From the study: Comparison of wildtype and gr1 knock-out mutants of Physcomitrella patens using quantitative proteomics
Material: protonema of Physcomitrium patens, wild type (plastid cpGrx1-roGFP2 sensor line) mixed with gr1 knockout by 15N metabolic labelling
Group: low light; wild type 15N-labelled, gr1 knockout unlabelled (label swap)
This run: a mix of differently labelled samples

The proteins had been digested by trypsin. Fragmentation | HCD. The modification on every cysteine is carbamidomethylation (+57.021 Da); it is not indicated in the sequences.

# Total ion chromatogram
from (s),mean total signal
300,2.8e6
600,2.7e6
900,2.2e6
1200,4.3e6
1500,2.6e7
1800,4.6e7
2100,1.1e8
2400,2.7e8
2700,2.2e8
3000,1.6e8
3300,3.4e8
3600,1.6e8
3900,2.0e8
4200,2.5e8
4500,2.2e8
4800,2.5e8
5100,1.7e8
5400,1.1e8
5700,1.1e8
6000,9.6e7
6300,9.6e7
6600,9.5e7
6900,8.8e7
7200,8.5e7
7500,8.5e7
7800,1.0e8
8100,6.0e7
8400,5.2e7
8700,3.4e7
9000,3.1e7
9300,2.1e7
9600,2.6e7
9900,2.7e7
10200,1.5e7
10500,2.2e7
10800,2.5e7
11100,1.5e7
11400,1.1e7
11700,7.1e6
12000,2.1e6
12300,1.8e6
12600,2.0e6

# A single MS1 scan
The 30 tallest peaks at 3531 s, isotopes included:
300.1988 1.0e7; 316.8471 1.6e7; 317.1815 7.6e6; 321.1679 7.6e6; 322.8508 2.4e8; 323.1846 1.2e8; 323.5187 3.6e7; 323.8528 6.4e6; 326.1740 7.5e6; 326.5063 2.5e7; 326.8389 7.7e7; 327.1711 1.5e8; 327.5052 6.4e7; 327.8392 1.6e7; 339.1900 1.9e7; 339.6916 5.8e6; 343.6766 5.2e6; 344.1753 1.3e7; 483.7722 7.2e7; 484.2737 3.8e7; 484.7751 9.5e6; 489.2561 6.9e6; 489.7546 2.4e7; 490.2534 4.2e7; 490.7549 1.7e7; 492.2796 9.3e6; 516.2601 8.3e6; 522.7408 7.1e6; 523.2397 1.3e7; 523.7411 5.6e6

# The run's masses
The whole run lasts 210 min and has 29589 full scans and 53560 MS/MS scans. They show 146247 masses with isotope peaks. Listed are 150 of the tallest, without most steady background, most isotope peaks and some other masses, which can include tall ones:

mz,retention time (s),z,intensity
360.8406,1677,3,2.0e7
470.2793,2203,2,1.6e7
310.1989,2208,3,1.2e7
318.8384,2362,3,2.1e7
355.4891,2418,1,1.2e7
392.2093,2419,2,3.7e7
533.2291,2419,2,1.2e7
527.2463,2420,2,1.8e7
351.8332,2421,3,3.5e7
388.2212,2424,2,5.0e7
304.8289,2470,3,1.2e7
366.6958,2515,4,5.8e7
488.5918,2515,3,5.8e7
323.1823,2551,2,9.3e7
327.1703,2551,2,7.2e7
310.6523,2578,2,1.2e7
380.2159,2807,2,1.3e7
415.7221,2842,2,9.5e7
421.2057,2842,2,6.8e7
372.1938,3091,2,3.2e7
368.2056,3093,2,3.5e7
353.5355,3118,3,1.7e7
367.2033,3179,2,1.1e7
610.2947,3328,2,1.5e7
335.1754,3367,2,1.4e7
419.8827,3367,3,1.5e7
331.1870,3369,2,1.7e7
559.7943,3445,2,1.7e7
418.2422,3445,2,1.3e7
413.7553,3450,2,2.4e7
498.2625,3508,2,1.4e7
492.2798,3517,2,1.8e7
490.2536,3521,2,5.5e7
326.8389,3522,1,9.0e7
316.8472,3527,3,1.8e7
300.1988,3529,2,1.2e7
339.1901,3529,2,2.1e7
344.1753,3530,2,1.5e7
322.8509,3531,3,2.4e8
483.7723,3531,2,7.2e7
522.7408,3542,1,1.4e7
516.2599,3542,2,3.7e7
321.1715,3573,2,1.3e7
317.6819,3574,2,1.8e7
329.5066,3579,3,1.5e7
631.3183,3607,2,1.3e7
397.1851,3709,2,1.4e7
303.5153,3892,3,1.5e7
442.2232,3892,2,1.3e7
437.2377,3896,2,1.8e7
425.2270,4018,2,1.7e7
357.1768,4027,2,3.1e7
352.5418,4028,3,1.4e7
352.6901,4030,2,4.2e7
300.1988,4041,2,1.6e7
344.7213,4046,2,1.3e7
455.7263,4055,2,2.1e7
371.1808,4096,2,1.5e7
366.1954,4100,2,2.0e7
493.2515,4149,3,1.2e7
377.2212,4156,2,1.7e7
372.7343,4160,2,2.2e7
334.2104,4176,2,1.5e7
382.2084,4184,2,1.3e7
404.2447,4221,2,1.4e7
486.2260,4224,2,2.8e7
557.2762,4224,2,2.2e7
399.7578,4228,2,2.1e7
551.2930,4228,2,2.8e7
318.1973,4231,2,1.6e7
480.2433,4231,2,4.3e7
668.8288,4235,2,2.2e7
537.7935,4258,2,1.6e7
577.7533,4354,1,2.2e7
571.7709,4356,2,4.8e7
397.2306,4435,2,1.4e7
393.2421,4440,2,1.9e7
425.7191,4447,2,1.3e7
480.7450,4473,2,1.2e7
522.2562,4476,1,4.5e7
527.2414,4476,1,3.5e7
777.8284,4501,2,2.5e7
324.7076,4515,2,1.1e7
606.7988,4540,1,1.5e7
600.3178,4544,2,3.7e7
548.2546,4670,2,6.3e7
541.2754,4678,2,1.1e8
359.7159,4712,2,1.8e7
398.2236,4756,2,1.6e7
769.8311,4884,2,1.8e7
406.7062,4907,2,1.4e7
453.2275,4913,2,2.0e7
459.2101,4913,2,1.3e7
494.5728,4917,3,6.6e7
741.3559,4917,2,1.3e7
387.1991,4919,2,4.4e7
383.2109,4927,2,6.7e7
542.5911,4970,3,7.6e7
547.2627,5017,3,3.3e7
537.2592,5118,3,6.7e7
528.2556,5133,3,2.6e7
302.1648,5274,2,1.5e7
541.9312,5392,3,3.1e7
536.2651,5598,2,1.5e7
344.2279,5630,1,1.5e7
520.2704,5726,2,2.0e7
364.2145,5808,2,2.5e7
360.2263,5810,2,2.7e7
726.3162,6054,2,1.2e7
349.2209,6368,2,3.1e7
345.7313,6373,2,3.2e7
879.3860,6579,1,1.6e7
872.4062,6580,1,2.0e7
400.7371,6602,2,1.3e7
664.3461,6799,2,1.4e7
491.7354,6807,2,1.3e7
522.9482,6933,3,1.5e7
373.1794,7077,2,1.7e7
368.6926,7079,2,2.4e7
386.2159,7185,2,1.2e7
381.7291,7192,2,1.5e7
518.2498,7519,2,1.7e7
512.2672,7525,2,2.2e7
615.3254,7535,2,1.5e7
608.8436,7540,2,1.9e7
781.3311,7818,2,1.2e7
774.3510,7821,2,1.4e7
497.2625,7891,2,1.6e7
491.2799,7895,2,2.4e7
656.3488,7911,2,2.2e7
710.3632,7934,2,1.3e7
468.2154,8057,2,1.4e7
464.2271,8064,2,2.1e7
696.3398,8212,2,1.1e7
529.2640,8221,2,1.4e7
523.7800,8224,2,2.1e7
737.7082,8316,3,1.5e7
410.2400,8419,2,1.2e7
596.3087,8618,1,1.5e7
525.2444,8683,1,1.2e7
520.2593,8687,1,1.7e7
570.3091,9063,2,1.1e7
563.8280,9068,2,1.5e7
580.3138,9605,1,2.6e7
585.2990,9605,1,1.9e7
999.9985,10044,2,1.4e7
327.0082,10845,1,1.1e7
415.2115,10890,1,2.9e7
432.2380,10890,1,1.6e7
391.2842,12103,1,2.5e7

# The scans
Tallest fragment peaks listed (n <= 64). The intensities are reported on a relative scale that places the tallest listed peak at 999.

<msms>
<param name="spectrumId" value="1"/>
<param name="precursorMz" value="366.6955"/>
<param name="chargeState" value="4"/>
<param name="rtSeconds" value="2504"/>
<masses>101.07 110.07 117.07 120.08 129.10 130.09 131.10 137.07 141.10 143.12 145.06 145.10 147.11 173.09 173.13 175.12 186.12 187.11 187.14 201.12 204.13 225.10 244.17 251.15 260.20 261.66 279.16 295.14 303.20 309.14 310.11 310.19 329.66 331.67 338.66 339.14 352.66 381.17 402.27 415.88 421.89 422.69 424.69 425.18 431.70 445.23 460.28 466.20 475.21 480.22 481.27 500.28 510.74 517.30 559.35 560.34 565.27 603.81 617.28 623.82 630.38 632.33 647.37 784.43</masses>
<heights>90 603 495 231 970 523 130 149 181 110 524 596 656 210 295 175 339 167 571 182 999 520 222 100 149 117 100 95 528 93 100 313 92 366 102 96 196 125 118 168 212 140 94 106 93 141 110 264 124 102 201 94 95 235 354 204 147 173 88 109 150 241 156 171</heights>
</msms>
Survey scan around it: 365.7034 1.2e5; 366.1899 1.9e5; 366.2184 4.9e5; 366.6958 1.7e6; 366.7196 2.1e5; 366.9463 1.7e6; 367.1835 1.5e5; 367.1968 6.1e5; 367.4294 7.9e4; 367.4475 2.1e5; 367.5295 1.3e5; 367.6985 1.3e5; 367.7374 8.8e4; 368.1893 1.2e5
Annotated peaks:
* 147.11 = y1+
* 204.13 = y2+
* 303.20 = y3+
* 402.27 = y4+
* 560.34 = y6+
* 647.37 = y7+
* 784.43 = y8+
* 603.81 = y12++
* 632.33 = y13++
* 421.89 = y13+++
* 201.12 = b2+
* 129.10 = y1-H2O+
* 130.09 = y1-NH3+
* 186.12 = y2-H2O+
* 187.11 = y2-NH3+
* 331.67 = b7-H2O++
* 173.13 = a2+
* 310.11 = GDH internal
* 110.07 = imm H
Proposed peptides:
1. LSGGDHIHSGTVVGK	very high, 99%

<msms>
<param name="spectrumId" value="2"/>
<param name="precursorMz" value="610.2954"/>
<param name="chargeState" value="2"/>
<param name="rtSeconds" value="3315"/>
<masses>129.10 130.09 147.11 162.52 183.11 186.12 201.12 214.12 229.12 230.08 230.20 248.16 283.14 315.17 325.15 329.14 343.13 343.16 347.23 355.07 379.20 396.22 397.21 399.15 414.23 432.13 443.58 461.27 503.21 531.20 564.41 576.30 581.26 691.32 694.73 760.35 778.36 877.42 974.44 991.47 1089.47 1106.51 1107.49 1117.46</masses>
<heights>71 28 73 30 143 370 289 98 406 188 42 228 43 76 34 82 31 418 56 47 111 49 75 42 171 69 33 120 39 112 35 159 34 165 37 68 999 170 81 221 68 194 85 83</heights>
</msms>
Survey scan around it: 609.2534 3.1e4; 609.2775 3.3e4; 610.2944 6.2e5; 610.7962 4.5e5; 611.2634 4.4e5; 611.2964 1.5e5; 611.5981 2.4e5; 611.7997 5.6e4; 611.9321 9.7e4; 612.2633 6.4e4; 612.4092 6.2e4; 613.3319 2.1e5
Annotated peaks:
* 147.11 = y1+
* 248.16 = y2+
* 347.23 = y3+
* 461.27 = y4+
* 576.30 = y5+
* 691.32 = y6+
* 778.36 = y7+
* 877.42 = y8+
* 991.47 = y9+
* 1106.51 = y10+
* 229.12 = b2+
* 343.16 = b3+
* 129.10 = y1-H2O+
* 130.09 = y1-NH3+
* 760.35 = y7-H2O+
* 974.44 = y9-NH3+
* 1089.47 = y10-NH3+
* 325.15 = b3-H2O+
* 201.12 = a2+
* 315.17 = a3+
* 186.12 = NV-CO internal
* 214.12 = NV internal
* 230.08 = DN internal
* 329.14 = DNV internal
* 432.13 = SDDN internal
Proposed peptides:
1. LDNVSDDNVTK	very high, 99%

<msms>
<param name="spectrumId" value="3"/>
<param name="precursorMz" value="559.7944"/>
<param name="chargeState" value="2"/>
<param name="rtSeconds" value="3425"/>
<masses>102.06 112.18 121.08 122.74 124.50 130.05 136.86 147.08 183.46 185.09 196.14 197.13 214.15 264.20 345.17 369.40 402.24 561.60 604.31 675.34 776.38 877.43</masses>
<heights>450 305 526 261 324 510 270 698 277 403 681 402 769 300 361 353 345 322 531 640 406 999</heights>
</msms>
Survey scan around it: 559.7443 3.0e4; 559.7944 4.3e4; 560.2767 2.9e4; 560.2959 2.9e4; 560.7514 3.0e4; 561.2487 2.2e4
Annotated peaks:
* 402.24 = y3+
* 604.31 = y5+
* 675.34 = y6+
* 776.38 = y7+
* 877.43 = y8+
* 214.15 = a2+
Proposed peptides:
1. QITTASDNLR	very high, 99%

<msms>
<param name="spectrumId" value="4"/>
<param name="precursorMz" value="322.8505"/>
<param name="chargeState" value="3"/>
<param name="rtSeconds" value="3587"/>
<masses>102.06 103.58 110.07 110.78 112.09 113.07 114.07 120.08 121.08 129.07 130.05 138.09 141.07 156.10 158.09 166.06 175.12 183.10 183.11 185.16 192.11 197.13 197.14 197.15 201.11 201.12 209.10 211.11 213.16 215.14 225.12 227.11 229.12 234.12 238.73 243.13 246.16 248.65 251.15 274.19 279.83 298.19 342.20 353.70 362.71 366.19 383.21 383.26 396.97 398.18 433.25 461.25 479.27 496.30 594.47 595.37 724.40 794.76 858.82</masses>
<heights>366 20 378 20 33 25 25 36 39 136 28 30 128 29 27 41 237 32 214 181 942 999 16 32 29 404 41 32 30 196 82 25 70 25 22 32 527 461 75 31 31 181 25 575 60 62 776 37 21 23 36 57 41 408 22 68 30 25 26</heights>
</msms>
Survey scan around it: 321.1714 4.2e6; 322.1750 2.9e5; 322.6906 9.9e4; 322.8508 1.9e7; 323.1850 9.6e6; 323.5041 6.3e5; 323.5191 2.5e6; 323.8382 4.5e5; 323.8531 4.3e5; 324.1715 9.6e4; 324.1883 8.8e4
Annotated peaks:
* 175.12 = y1+
* 246.16 = y2+
* 383.21 = y3+
* 192.11 = y3++
* 496.30 = y4+
* 248.65 = y4++
* 595.37 = y5+
* 298.19 = y5++
* 362.71 = y6++
* 279.83 = y7+++
* 243.13 = b2+
* 158.09 = y1-NH3+
* 366.19 = y3-NH3+
* 479.27 = y4-NH3+
* 353.70 = y6-H2O++
* 225.12 = b2-H2O+
* 102.06 = a1+
* 215.14 = a2+
* 185.16 = VI-CO internal
* 201.12 = EV-CO internal
* 209.10 = HA internal
* 211.11 = EV-H2O internal
* 213.16 = VI internal
* 229.12 = EV internal
* 251.15 = IH internal
* 342.20 = LEV internal
* 110.07 = imm H
* 112.09 = imm R-NH3
Proposed peptides:
1. ELEVIHAR	very high, 99%

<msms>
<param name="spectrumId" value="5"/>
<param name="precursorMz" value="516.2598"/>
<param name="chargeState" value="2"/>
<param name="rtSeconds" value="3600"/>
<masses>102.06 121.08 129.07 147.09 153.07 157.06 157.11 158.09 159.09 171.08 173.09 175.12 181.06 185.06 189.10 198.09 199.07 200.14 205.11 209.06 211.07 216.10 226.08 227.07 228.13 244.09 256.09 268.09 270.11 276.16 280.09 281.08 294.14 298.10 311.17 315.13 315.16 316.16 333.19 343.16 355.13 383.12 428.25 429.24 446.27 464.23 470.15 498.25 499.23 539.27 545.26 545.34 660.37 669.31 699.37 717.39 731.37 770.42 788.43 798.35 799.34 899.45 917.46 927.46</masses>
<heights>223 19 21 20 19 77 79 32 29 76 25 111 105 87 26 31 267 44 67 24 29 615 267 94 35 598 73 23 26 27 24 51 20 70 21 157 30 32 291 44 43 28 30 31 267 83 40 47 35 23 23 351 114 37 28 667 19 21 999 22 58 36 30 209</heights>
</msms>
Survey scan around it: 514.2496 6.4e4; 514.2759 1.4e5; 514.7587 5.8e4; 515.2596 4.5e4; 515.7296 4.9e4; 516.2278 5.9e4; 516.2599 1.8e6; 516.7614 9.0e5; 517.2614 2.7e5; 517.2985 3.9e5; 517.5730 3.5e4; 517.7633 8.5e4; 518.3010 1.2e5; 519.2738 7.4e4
Annotated peaks:
* 175.12 = y1+
* 276.16 = y2+
* 333.19 = y3+
* 446.27 = y4+
* 545.34 = y5+
* 660.37 = y6+
* 717.39 = y7+
* 788.43 = y8+
* 917.46 = y9+
* 244.09 = b2+
* 315.13 = b3+
* 158.09 = y1-NH3+
* 316.16 = y3-NH3+
* 429.24 = y4-NH3+
* 699.37 = y7-H2O+
* 770.42 = y8-H2O+
* 899.45 = y9-H2O+
* 226.08 = b2-H2O+
* 227.07 = b2-NH3+
* 298.10 = b3-NH3+
* 355.13 = b4-NH3+
* 470.15 = b5-NH3+
* 216.10 = a2+
* 129.07 = AG internal
* 343.16 = AGDV internal
* 102.06 = imm E
Proposed peptides:
1. NEAGDVIGTR	very high, 99%

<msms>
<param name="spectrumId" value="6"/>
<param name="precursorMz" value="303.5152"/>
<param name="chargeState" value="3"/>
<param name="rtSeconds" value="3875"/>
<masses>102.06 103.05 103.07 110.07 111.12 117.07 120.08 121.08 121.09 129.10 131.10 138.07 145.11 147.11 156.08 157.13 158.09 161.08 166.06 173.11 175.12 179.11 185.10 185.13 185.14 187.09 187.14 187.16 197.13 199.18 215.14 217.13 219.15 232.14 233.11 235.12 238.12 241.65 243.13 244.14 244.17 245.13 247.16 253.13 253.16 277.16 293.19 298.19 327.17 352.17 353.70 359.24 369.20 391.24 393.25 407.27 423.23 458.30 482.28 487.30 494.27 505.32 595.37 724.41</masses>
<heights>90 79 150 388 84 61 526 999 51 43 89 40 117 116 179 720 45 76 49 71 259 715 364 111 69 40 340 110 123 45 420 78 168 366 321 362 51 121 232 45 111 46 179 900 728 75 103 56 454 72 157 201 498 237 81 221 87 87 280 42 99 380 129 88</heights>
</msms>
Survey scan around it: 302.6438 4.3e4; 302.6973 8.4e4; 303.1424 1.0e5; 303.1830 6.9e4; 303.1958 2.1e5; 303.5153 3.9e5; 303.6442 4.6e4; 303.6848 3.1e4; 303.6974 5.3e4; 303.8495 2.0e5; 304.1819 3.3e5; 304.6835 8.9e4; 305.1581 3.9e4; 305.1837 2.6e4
Annotated peaks:
* 175.12 = y1+
* 232.14 = y2+
* 369.20 = y3+
* 185.10 = y3++
* 482.28 = y4+
* 241.65 = y4++
* 595.37 = y5+
* 298.19 = y5++
* 724.41 = y6+
* 185.13 = b2+
* 158.09 = y1-NH3+
* 352.17 = y3-NH3+
* 353.70 = y6-H2O++
* 157.13 = a2+
* 102.06 = imm E
* 110.07 = imm H
Proposed peptides:
1. ALELIHGR	very high, 99%

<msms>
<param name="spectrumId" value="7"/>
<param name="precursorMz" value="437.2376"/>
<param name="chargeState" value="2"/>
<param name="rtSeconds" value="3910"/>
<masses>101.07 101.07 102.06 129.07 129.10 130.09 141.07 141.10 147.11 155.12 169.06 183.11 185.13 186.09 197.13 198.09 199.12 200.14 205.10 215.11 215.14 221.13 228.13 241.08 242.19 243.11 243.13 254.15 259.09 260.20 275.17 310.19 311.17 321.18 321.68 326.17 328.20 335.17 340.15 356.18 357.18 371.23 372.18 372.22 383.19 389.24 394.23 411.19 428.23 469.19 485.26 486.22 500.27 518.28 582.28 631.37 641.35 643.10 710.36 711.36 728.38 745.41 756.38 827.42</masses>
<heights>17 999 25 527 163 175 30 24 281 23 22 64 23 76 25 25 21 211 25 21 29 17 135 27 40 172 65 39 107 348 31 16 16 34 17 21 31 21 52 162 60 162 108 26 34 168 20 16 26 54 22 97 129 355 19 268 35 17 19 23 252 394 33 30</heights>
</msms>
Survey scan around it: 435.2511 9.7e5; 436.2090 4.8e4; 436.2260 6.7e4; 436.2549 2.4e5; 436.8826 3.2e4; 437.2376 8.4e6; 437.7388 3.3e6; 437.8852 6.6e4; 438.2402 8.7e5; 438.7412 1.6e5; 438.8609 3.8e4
Annotated peaks:
* 147.11 = y1+
* 260.20 = y2+
* 389.24 = y3+
* 518.28 = y4+
* 631.37 = y5+
* 745.41 = y6+
* 129.07 = b2+
* 243.11 = b3+
* 129.10 = y1-H2O+
* 130.09 = y1-NH3+
* 242.19 = y2-H2O+
* 371.23 = y3-H2O+
* 500.27 = y4-H2O+
* 728.38 = y6-NH3+
* 101.07 = a2+
* 215.11 = a3+
* 428.23 = precursor-H2O++
* 186.09 = AN internal
* 200.14 = NL-CO internal
* 215.14 = LE-CO internal
* 228.13 = NL internal
* 241.08 = EE-H2O internal
* 243.13 = LE internal
* 259.09 = EE internal
* 357.18 = NLE internal
* 372.18 = LEE internal
* 485.26 = LEEL internal
* 486.22 = NLEE internal
* 102.06 = imm E
Proposed peptides:
1. GANLEELK	very high, 99%

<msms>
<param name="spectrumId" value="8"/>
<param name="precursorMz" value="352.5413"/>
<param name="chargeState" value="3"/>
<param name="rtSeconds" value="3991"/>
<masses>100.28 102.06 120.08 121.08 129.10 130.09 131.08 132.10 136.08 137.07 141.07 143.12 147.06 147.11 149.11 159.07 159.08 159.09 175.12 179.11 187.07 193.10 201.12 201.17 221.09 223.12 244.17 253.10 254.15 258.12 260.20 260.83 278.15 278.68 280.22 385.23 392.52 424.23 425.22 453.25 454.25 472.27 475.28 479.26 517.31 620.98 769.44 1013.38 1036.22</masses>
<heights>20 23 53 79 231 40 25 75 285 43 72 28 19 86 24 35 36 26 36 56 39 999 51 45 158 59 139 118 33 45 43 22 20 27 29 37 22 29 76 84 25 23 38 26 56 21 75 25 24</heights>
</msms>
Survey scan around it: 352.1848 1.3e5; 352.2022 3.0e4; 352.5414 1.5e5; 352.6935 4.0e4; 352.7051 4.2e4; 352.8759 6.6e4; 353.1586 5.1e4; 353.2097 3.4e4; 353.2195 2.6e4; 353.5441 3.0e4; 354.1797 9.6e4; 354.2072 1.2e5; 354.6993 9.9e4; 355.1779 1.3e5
Annotated peaks:
* 147.11 = y1+
* 244.17 = y2+
* 472.27 = y4+
* 769.44 = y7+
* 385.23 = y7++
* 159.08 = b2+
* 129.10 = y1-H2O+
* 130.09 = y1-NH3+
* 141.07 = b2-H2O+
* 453.25 = b5-H2O+
* 131.08 = a2+
Proposed peptides:
1. TGKPSLDLPK	very high, 99%

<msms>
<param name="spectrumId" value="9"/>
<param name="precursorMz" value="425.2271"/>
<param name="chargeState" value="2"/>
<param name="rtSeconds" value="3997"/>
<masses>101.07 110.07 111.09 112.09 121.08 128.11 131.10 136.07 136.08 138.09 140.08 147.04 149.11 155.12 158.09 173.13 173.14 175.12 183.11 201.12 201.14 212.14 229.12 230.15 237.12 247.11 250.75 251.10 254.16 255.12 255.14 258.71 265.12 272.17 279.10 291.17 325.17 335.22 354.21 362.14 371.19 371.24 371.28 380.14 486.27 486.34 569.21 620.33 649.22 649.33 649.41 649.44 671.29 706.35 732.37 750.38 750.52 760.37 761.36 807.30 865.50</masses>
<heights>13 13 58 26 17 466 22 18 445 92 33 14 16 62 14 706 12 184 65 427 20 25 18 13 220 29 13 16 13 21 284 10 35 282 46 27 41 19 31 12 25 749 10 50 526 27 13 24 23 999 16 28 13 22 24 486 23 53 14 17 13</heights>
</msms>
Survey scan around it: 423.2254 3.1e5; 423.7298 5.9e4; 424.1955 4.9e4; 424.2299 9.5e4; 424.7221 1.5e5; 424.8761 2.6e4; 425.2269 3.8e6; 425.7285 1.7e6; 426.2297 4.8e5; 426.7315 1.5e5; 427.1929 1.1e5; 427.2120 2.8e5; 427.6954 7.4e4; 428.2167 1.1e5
Annotated peaks:
* 175.12 = y1+
* 272.17 = y2+
* 371.24 = y3+
* 486.27 = y4+
* 649.33 = y5+
* 325.17 = y5++
* 750.38 = y6+
* 201.12 = b2+
* 158.09 = y1-NH3+
* 254.16 = y2-H2O+
* 255.14 = y2-NH3+
* 354.21 = y3-NH3+
* 732.37 = y6-H2O+
* 183.11 = b2-H2O+
* 173.13 = a2+
* 237.12 = TY-CO internal
* 247.11 = TY-H2O internal
* 251.10 = YD-CO internal
* 265.12 = TY internal
* 279.10 = YD internal
* 380.14 = TYD internal
* 112.09 = imm R-NH3
* 136.08 = imm Y
Proposed peptides:
1. VTYDVPR	very high, 99%

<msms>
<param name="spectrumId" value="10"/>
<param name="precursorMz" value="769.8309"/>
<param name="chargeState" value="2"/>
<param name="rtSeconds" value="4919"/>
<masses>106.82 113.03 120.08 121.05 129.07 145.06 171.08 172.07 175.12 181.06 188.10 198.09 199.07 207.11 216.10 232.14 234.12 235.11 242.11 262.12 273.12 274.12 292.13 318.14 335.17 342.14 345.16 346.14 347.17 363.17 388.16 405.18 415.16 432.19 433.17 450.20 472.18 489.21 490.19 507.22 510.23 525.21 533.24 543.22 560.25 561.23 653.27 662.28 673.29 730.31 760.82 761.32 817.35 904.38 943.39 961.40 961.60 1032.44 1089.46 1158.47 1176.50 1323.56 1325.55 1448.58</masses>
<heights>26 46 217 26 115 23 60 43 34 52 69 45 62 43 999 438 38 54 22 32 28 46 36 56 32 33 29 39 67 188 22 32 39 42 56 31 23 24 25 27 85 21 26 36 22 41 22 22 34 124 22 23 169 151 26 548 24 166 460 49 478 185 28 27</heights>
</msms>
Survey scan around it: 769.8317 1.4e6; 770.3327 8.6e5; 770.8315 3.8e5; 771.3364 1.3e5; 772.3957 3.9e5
Annotated peaks:
* 175.12 = y1+
* 232.14 = y2+
* 347.17 = y3+
* 510.23 = y4+
* 673.29 = y5+
* 730.31 = y6+
* 817.35 = y7+
* 904.38 = y8+
* 961.40 = y9+
* 1032.44 = y10+
* 1089.46 = y11+
* 1176.50 = y12+
* 1323.56 = y13+
* 662.28 = y13++
* 216.10 = b2+
* 363.17 = b3+
* 450.20 = b4+
* 507.22 = b5+
* 943.39 = y9-H2O+
* 653.27 = y13-H2O++
* 198.09 = b2-H2O+
* 199.07 = b2-NH3+
* 345.16 = b3-H2O+
* 346.14 = b3-NH3+
* 432.19 = b4-H2O+
* 433.17 = b4-NH3+
* 489.21 = b5-H2O+
* 490.19 = b5-NH3+
* 560.25 = b6-H2O+
* 561.23 = b6-NH3+
* 188.10 = a2+
* 335.17 = a3+
* 760.82 = precursor-H2O++
* 761.32 = precursor-NH3++
* 129.07 = GA internal
* 145.06 = SG internal
* 207.11 = FS-CO internal
* 234.12 = NF-CO internal
* 235.11 = FS internal
* 262.12 = NF internal
* 273.12 = SGAG internal
* 274.12 = FSG-H2O internal
* 292.13 = FSG internal
* 120.08 = imm F
Proposed peptides:
1. TNFSGAGSSGYYDGR	very high, 99%

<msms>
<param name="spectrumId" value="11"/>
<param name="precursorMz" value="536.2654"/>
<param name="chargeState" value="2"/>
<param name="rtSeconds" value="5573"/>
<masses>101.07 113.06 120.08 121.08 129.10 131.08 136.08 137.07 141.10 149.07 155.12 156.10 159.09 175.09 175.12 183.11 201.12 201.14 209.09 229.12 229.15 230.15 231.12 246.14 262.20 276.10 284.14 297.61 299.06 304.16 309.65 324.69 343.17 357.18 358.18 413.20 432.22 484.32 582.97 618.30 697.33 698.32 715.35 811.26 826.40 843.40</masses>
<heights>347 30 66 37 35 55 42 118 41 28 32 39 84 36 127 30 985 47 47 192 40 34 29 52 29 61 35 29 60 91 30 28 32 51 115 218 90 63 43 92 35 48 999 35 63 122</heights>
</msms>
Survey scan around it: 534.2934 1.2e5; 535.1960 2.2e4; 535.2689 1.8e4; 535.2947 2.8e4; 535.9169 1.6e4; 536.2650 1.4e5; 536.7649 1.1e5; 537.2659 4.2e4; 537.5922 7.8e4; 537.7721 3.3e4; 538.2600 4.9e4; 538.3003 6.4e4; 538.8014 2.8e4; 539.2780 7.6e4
Annotated peaks:
* 175.12 = y1+
* 304.16 = y2+
* 432.22 = y3+
* 618.30 = y4+
* 309.65 = y4++
* 715.35 = y5+
* 358.18 = y5++
* 843.40 = y6+
* 229.12 = b2+
* 357.18 = b3+
* 698.32 = y5-NH3+
* 413.20 = y6-H2O++
* 201.12 = a2+
* 101.07 = imm Q
* 159.09 = imm W
Proposed peptides:
1. DIQPWQER	very high, 99%

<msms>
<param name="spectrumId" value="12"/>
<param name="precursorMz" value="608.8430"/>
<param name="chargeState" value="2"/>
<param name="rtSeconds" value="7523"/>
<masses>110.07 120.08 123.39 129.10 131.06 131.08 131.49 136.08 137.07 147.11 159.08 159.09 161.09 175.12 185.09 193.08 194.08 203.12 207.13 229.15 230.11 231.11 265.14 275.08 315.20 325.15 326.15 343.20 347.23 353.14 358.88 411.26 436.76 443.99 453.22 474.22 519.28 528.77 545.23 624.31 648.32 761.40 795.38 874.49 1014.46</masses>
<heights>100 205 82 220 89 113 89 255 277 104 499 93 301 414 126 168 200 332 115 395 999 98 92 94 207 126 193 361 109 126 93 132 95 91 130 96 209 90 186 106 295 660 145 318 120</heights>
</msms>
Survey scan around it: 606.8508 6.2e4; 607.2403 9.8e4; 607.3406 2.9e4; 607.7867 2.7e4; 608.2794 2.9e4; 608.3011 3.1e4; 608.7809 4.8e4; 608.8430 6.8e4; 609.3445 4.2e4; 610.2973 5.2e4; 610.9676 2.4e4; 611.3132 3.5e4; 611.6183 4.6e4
Annotated peaks:
* 147.11 = y1+
* 347.23 = y3+
* 519.28 = y5+
* 648.32 = y6+
* 761.40 = y7+
* 874.49 = y8+
* 159.08 = b2+
* 230.11 = b3+
* 343.20 = b4+
* 129.10 = y1-H2O+
* 131.08 = a2+
* 315.20 = a4+
Proposed peptides:
1. TGALLLEGDSIK	very high, 99%

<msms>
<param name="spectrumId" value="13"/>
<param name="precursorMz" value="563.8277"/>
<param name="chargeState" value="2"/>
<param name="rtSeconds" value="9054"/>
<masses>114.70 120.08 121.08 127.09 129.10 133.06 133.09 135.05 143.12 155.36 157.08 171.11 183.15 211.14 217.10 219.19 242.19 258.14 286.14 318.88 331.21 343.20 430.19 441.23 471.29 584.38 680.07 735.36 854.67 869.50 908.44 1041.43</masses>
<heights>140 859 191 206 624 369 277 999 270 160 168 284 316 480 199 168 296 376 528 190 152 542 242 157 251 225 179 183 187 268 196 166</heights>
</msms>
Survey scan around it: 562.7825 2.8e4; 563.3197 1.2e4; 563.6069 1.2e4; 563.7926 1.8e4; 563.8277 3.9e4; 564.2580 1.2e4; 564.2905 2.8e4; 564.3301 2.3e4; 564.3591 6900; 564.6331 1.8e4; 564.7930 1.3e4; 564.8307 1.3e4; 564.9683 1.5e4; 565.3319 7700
Annotated peaks:
* 133.06 = y1+
* 343.20 = y3+
* 471.29 = y4+
* 584.38 = y5+
* 869.50 = y8+
* 258.14 = b3+
* 430.19 = b5+
* 286.14 = LGD internal
Proposed peptides:
1. SGLGDILKPLN	very high, 99%

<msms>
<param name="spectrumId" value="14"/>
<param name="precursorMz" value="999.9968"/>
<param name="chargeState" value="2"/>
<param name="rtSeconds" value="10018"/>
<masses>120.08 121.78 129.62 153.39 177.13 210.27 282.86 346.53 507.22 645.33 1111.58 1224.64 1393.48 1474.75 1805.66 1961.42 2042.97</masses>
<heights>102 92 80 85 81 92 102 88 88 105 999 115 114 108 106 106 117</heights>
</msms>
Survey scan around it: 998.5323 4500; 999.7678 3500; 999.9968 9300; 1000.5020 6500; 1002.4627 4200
Annotated peaks:
* 1111.58 = y10+
* 1224.64 = y11+
* 1474.75 = y13+
* 507.22 = b4-H2O+
* 120.08 = imm F
Proposed peptides:
1. FETFSYLPPLSDDQIAR	low, 60%

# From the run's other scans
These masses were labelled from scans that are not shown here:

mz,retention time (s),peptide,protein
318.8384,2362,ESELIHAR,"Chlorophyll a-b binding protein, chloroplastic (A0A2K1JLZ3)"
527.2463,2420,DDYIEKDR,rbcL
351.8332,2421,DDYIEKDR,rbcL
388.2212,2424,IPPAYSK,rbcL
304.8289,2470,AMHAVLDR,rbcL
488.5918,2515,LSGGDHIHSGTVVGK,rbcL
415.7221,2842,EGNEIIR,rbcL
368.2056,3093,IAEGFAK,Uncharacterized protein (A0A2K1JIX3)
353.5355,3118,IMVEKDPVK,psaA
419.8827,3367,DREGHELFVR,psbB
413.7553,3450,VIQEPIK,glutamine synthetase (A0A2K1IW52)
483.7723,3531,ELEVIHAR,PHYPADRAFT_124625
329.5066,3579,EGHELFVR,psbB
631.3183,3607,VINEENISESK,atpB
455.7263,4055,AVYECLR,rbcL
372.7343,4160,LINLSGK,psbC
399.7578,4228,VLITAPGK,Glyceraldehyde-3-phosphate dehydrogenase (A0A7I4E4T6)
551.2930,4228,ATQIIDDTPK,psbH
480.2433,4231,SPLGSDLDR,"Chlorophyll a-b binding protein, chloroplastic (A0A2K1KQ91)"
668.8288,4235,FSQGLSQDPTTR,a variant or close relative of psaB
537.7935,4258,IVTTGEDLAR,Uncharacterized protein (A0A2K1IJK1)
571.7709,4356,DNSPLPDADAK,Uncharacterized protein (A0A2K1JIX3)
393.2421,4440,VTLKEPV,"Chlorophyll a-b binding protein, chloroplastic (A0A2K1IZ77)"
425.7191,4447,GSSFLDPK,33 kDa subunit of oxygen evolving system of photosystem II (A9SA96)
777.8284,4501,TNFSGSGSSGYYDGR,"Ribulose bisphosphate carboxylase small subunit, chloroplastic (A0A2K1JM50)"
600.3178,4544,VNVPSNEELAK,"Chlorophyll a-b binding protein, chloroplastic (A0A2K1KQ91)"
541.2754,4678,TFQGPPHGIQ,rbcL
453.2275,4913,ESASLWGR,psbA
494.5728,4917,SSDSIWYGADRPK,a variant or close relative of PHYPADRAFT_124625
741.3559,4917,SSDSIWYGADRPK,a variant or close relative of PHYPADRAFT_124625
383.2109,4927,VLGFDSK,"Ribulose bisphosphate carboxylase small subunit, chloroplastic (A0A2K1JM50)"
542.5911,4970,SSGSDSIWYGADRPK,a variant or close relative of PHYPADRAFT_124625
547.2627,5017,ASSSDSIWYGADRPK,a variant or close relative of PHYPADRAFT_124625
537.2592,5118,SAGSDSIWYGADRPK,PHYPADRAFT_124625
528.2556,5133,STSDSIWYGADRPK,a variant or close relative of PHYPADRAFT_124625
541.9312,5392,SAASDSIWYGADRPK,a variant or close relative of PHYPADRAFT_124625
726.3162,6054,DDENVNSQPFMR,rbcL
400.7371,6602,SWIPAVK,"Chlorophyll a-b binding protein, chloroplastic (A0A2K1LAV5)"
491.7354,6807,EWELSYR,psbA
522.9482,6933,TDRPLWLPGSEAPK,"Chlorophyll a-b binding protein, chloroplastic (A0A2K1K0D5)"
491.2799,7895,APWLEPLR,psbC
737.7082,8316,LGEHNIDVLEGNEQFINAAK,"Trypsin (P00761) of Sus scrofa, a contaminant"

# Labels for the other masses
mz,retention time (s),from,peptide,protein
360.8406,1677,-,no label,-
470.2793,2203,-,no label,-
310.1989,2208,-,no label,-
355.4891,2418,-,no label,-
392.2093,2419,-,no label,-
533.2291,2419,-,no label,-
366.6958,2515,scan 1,LSGGDHIHSGTVVGK,rbcL
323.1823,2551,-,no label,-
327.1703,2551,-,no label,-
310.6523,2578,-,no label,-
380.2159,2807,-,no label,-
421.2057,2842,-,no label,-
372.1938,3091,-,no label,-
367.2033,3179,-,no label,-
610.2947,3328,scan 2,LDNVSDDNVTK,"Ribulose bisphosphate carboxylase/oxygenase activase, chloroplastic (A9TBP0)"
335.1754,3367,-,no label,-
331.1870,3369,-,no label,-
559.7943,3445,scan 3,QITTASDNLR,Uncharacterized protein (A0A2K1JIX3)
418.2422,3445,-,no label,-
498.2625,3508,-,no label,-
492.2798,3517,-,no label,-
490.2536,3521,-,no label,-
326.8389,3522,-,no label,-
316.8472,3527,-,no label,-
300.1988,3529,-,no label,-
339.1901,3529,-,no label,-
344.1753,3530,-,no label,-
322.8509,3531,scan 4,ELEVIHAR,PHYPADRAFT_124625
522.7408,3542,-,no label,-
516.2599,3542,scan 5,NEAGDVIGTR,"Chlorophyll a-b binding protein, chloroplastic (A9U3M1)"
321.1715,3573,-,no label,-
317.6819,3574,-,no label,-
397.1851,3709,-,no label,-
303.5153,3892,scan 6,ALELIHGR,"Chlorophyll a-b binding protein, chloroplastic (A0A2K1IZ77)"
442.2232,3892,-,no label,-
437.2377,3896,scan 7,GANLEELK,"Chlorophyll a-b binding protein, chloroplastic (A0A2K1JLZ3)"
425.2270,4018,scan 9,VTYDVPR,Phytocyanin domain-containing protein (A0A2K1KMZ0)
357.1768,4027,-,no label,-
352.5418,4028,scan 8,TGKPSLDLPK,psbB
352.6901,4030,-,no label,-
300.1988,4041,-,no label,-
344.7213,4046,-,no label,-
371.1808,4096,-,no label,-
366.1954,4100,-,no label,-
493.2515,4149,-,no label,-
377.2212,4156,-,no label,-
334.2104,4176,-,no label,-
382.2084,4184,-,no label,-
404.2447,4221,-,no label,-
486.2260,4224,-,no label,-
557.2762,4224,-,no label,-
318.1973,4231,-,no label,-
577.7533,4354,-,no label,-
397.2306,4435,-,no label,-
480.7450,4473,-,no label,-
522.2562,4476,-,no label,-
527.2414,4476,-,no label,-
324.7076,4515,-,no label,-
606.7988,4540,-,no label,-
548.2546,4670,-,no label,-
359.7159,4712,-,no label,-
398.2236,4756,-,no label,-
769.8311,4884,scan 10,TNFSGAGSSGYYDGR,Ribulose bisphosphate carboxylase small subunit (Q9SXH1)
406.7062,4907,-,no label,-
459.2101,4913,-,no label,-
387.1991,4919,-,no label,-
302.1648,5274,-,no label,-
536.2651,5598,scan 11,DIQPWQER,psbC
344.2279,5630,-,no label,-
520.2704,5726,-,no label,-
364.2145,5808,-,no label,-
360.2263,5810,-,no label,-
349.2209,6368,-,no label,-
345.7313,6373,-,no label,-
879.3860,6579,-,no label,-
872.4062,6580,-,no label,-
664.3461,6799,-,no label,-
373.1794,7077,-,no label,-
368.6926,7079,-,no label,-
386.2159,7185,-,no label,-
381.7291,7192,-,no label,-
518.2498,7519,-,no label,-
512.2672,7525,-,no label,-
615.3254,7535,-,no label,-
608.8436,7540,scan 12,TGALLLEGDSIK,"Chlorophyll a-b binding protein, chloroplastic (A0A2K1KQ91)"
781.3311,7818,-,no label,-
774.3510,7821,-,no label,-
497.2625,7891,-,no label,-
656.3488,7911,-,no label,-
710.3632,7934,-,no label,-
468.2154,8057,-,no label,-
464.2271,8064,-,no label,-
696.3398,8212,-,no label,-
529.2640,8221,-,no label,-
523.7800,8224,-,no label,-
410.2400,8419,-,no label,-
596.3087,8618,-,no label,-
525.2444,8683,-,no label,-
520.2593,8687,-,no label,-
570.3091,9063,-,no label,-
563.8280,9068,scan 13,SGLGDILKPLN,psbH
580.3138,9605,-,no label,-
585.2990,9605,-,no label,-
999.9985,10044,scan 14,FETFSYLPPLSDDQIAR (uncertain),"Ribulose bisphosphate carboxylase small subunit, chloroplastic (A0A2K1JM50), if the peptide is right"
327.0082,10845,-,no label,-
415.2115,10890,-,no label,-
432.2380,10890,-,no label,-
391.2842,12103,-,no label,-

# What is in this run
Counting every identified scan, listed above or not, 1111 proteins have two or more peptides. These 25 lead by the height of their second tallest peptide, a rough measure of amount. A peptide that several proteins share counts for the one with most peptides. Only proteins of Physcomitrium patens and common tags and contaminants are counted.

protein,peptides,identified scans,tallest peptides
"Ribulose bisphosphate carboxylase large chain (rbcL, P34915)",42,105,1.1e8 9.5e7 5.8e7
"Chlorophyll a-b binding protein, chloroplastic (PHYPADRAFT_124625, P20866)",54,119,2.4e8 7.6e7 6.7e7
"Chlorophyll a-b binding protein, chloroplastic (LOC112281732, A0A2K1KQ91)",12,20,4.3e7 3.7e7 1.9e7
"Uncharacterized protein (LOC112291799, A0A2K1JIX3)",12,23,4.8e7 3.5e7 1.7e7
"Ribulose bisphosphate carboxylase small subunit, chloroplastic (LOC112290816, A0A2K1JM50)",10,25,6.7e7 2.5e7 1.4e7
"Photosystem II CP43 reaction center protein (psbC, Q6YXN9)",19,33,2.4e7 2.2e7 1.5e7
"Chlorophyll a-b binding protein, chloroplastic (LOC112290678, A0A2K1JLZ3)",10,18,2.1e7 1.8e7 7.2e6
"Photosystem II protein D1 (psbA, Q6YXN7)",9,24,2.0e7 1.7e7 1.3e7
"Chlorophyll a-b binding protein, chloroplastic (LOC112296073, A0A2K1IZ77)",14,29,1.9e7 1.5e7 8.8e6
"Photosystem II CP47 reaction center protein (psbB, Q6YXM8)",18,28,1.5e7 1.5e7 1.4e7
"Photosystem II reaction center protein H (psbH, Q6YXN1)",5,9,2.8e7 1.5e7 3.6e5
"ATP synthase subunit alpha, chloroplastic (atpA, Q6YXK3)",24,31,1.3e7 1.1e7 7.8e6
"Photosystem I P700 chlorophyll a apoprotein A2 (psaB, Q8MFA2)",7,16,2.2e7 1.1e7 8.2e5
"Cytochrome b559 subunit alpha (psbE, Q6YXL9)",5,9,1.1e7 1.0e7 2.4e6
"Trypsin (P00761, Sus scrofa), a common contaminant",7,16,1.5e7 9.7e6 4.0e6
"Glyceraldehyde-3-phosphate dehydrogenase (LOC112284729, A0A7I4E4T6)",26,44,2.1e7 9.6e6 6.1e6
"Lipoxygenase (LOC112292817, A4ZFY7)",59,82,1.0e7 9.2e6 7.5e6
"Uncharacterized protein (LOC112282949, A9S1E8)",10,12,9.4e6 9.2e6 4.9e6
"Keratin, type II cytoskeletal 1 (KRT1, P04264, Homo sapiens), a common contaminant",34,56,8.9e6 8.5e6 6.2e6
"Chlorophyll a-b binding protein, chloroplastic (LOC112288524, A0A2K1LAV5)",6,11,1.3e7 7.9e6 1.3e6
"Lipoxygenase (LOC112292633, A9U1H4)",48,65,7.7e6 7.2e6 7.1e6
"Fructose-bisphosphate aldolase (LOC112274252, A0A2K1IRE6)",17,25,1.0e7 7.2e6 5.3e6
Core Histone H2A/H2B/H3 domain-containing protein (A0A7I4C5U0),2,3,6.9e6 6.9e6
"Carbonic anhydrase (LOC112286940, A0A7I4BP56)",11,25,7.7e6 6.5e6 2.2e6
"Photosystem I P700 chlorophyll a apoprotein A1 (psaA, Q8MFA3)",12,20,1.7e7 6.5e6 5.6e6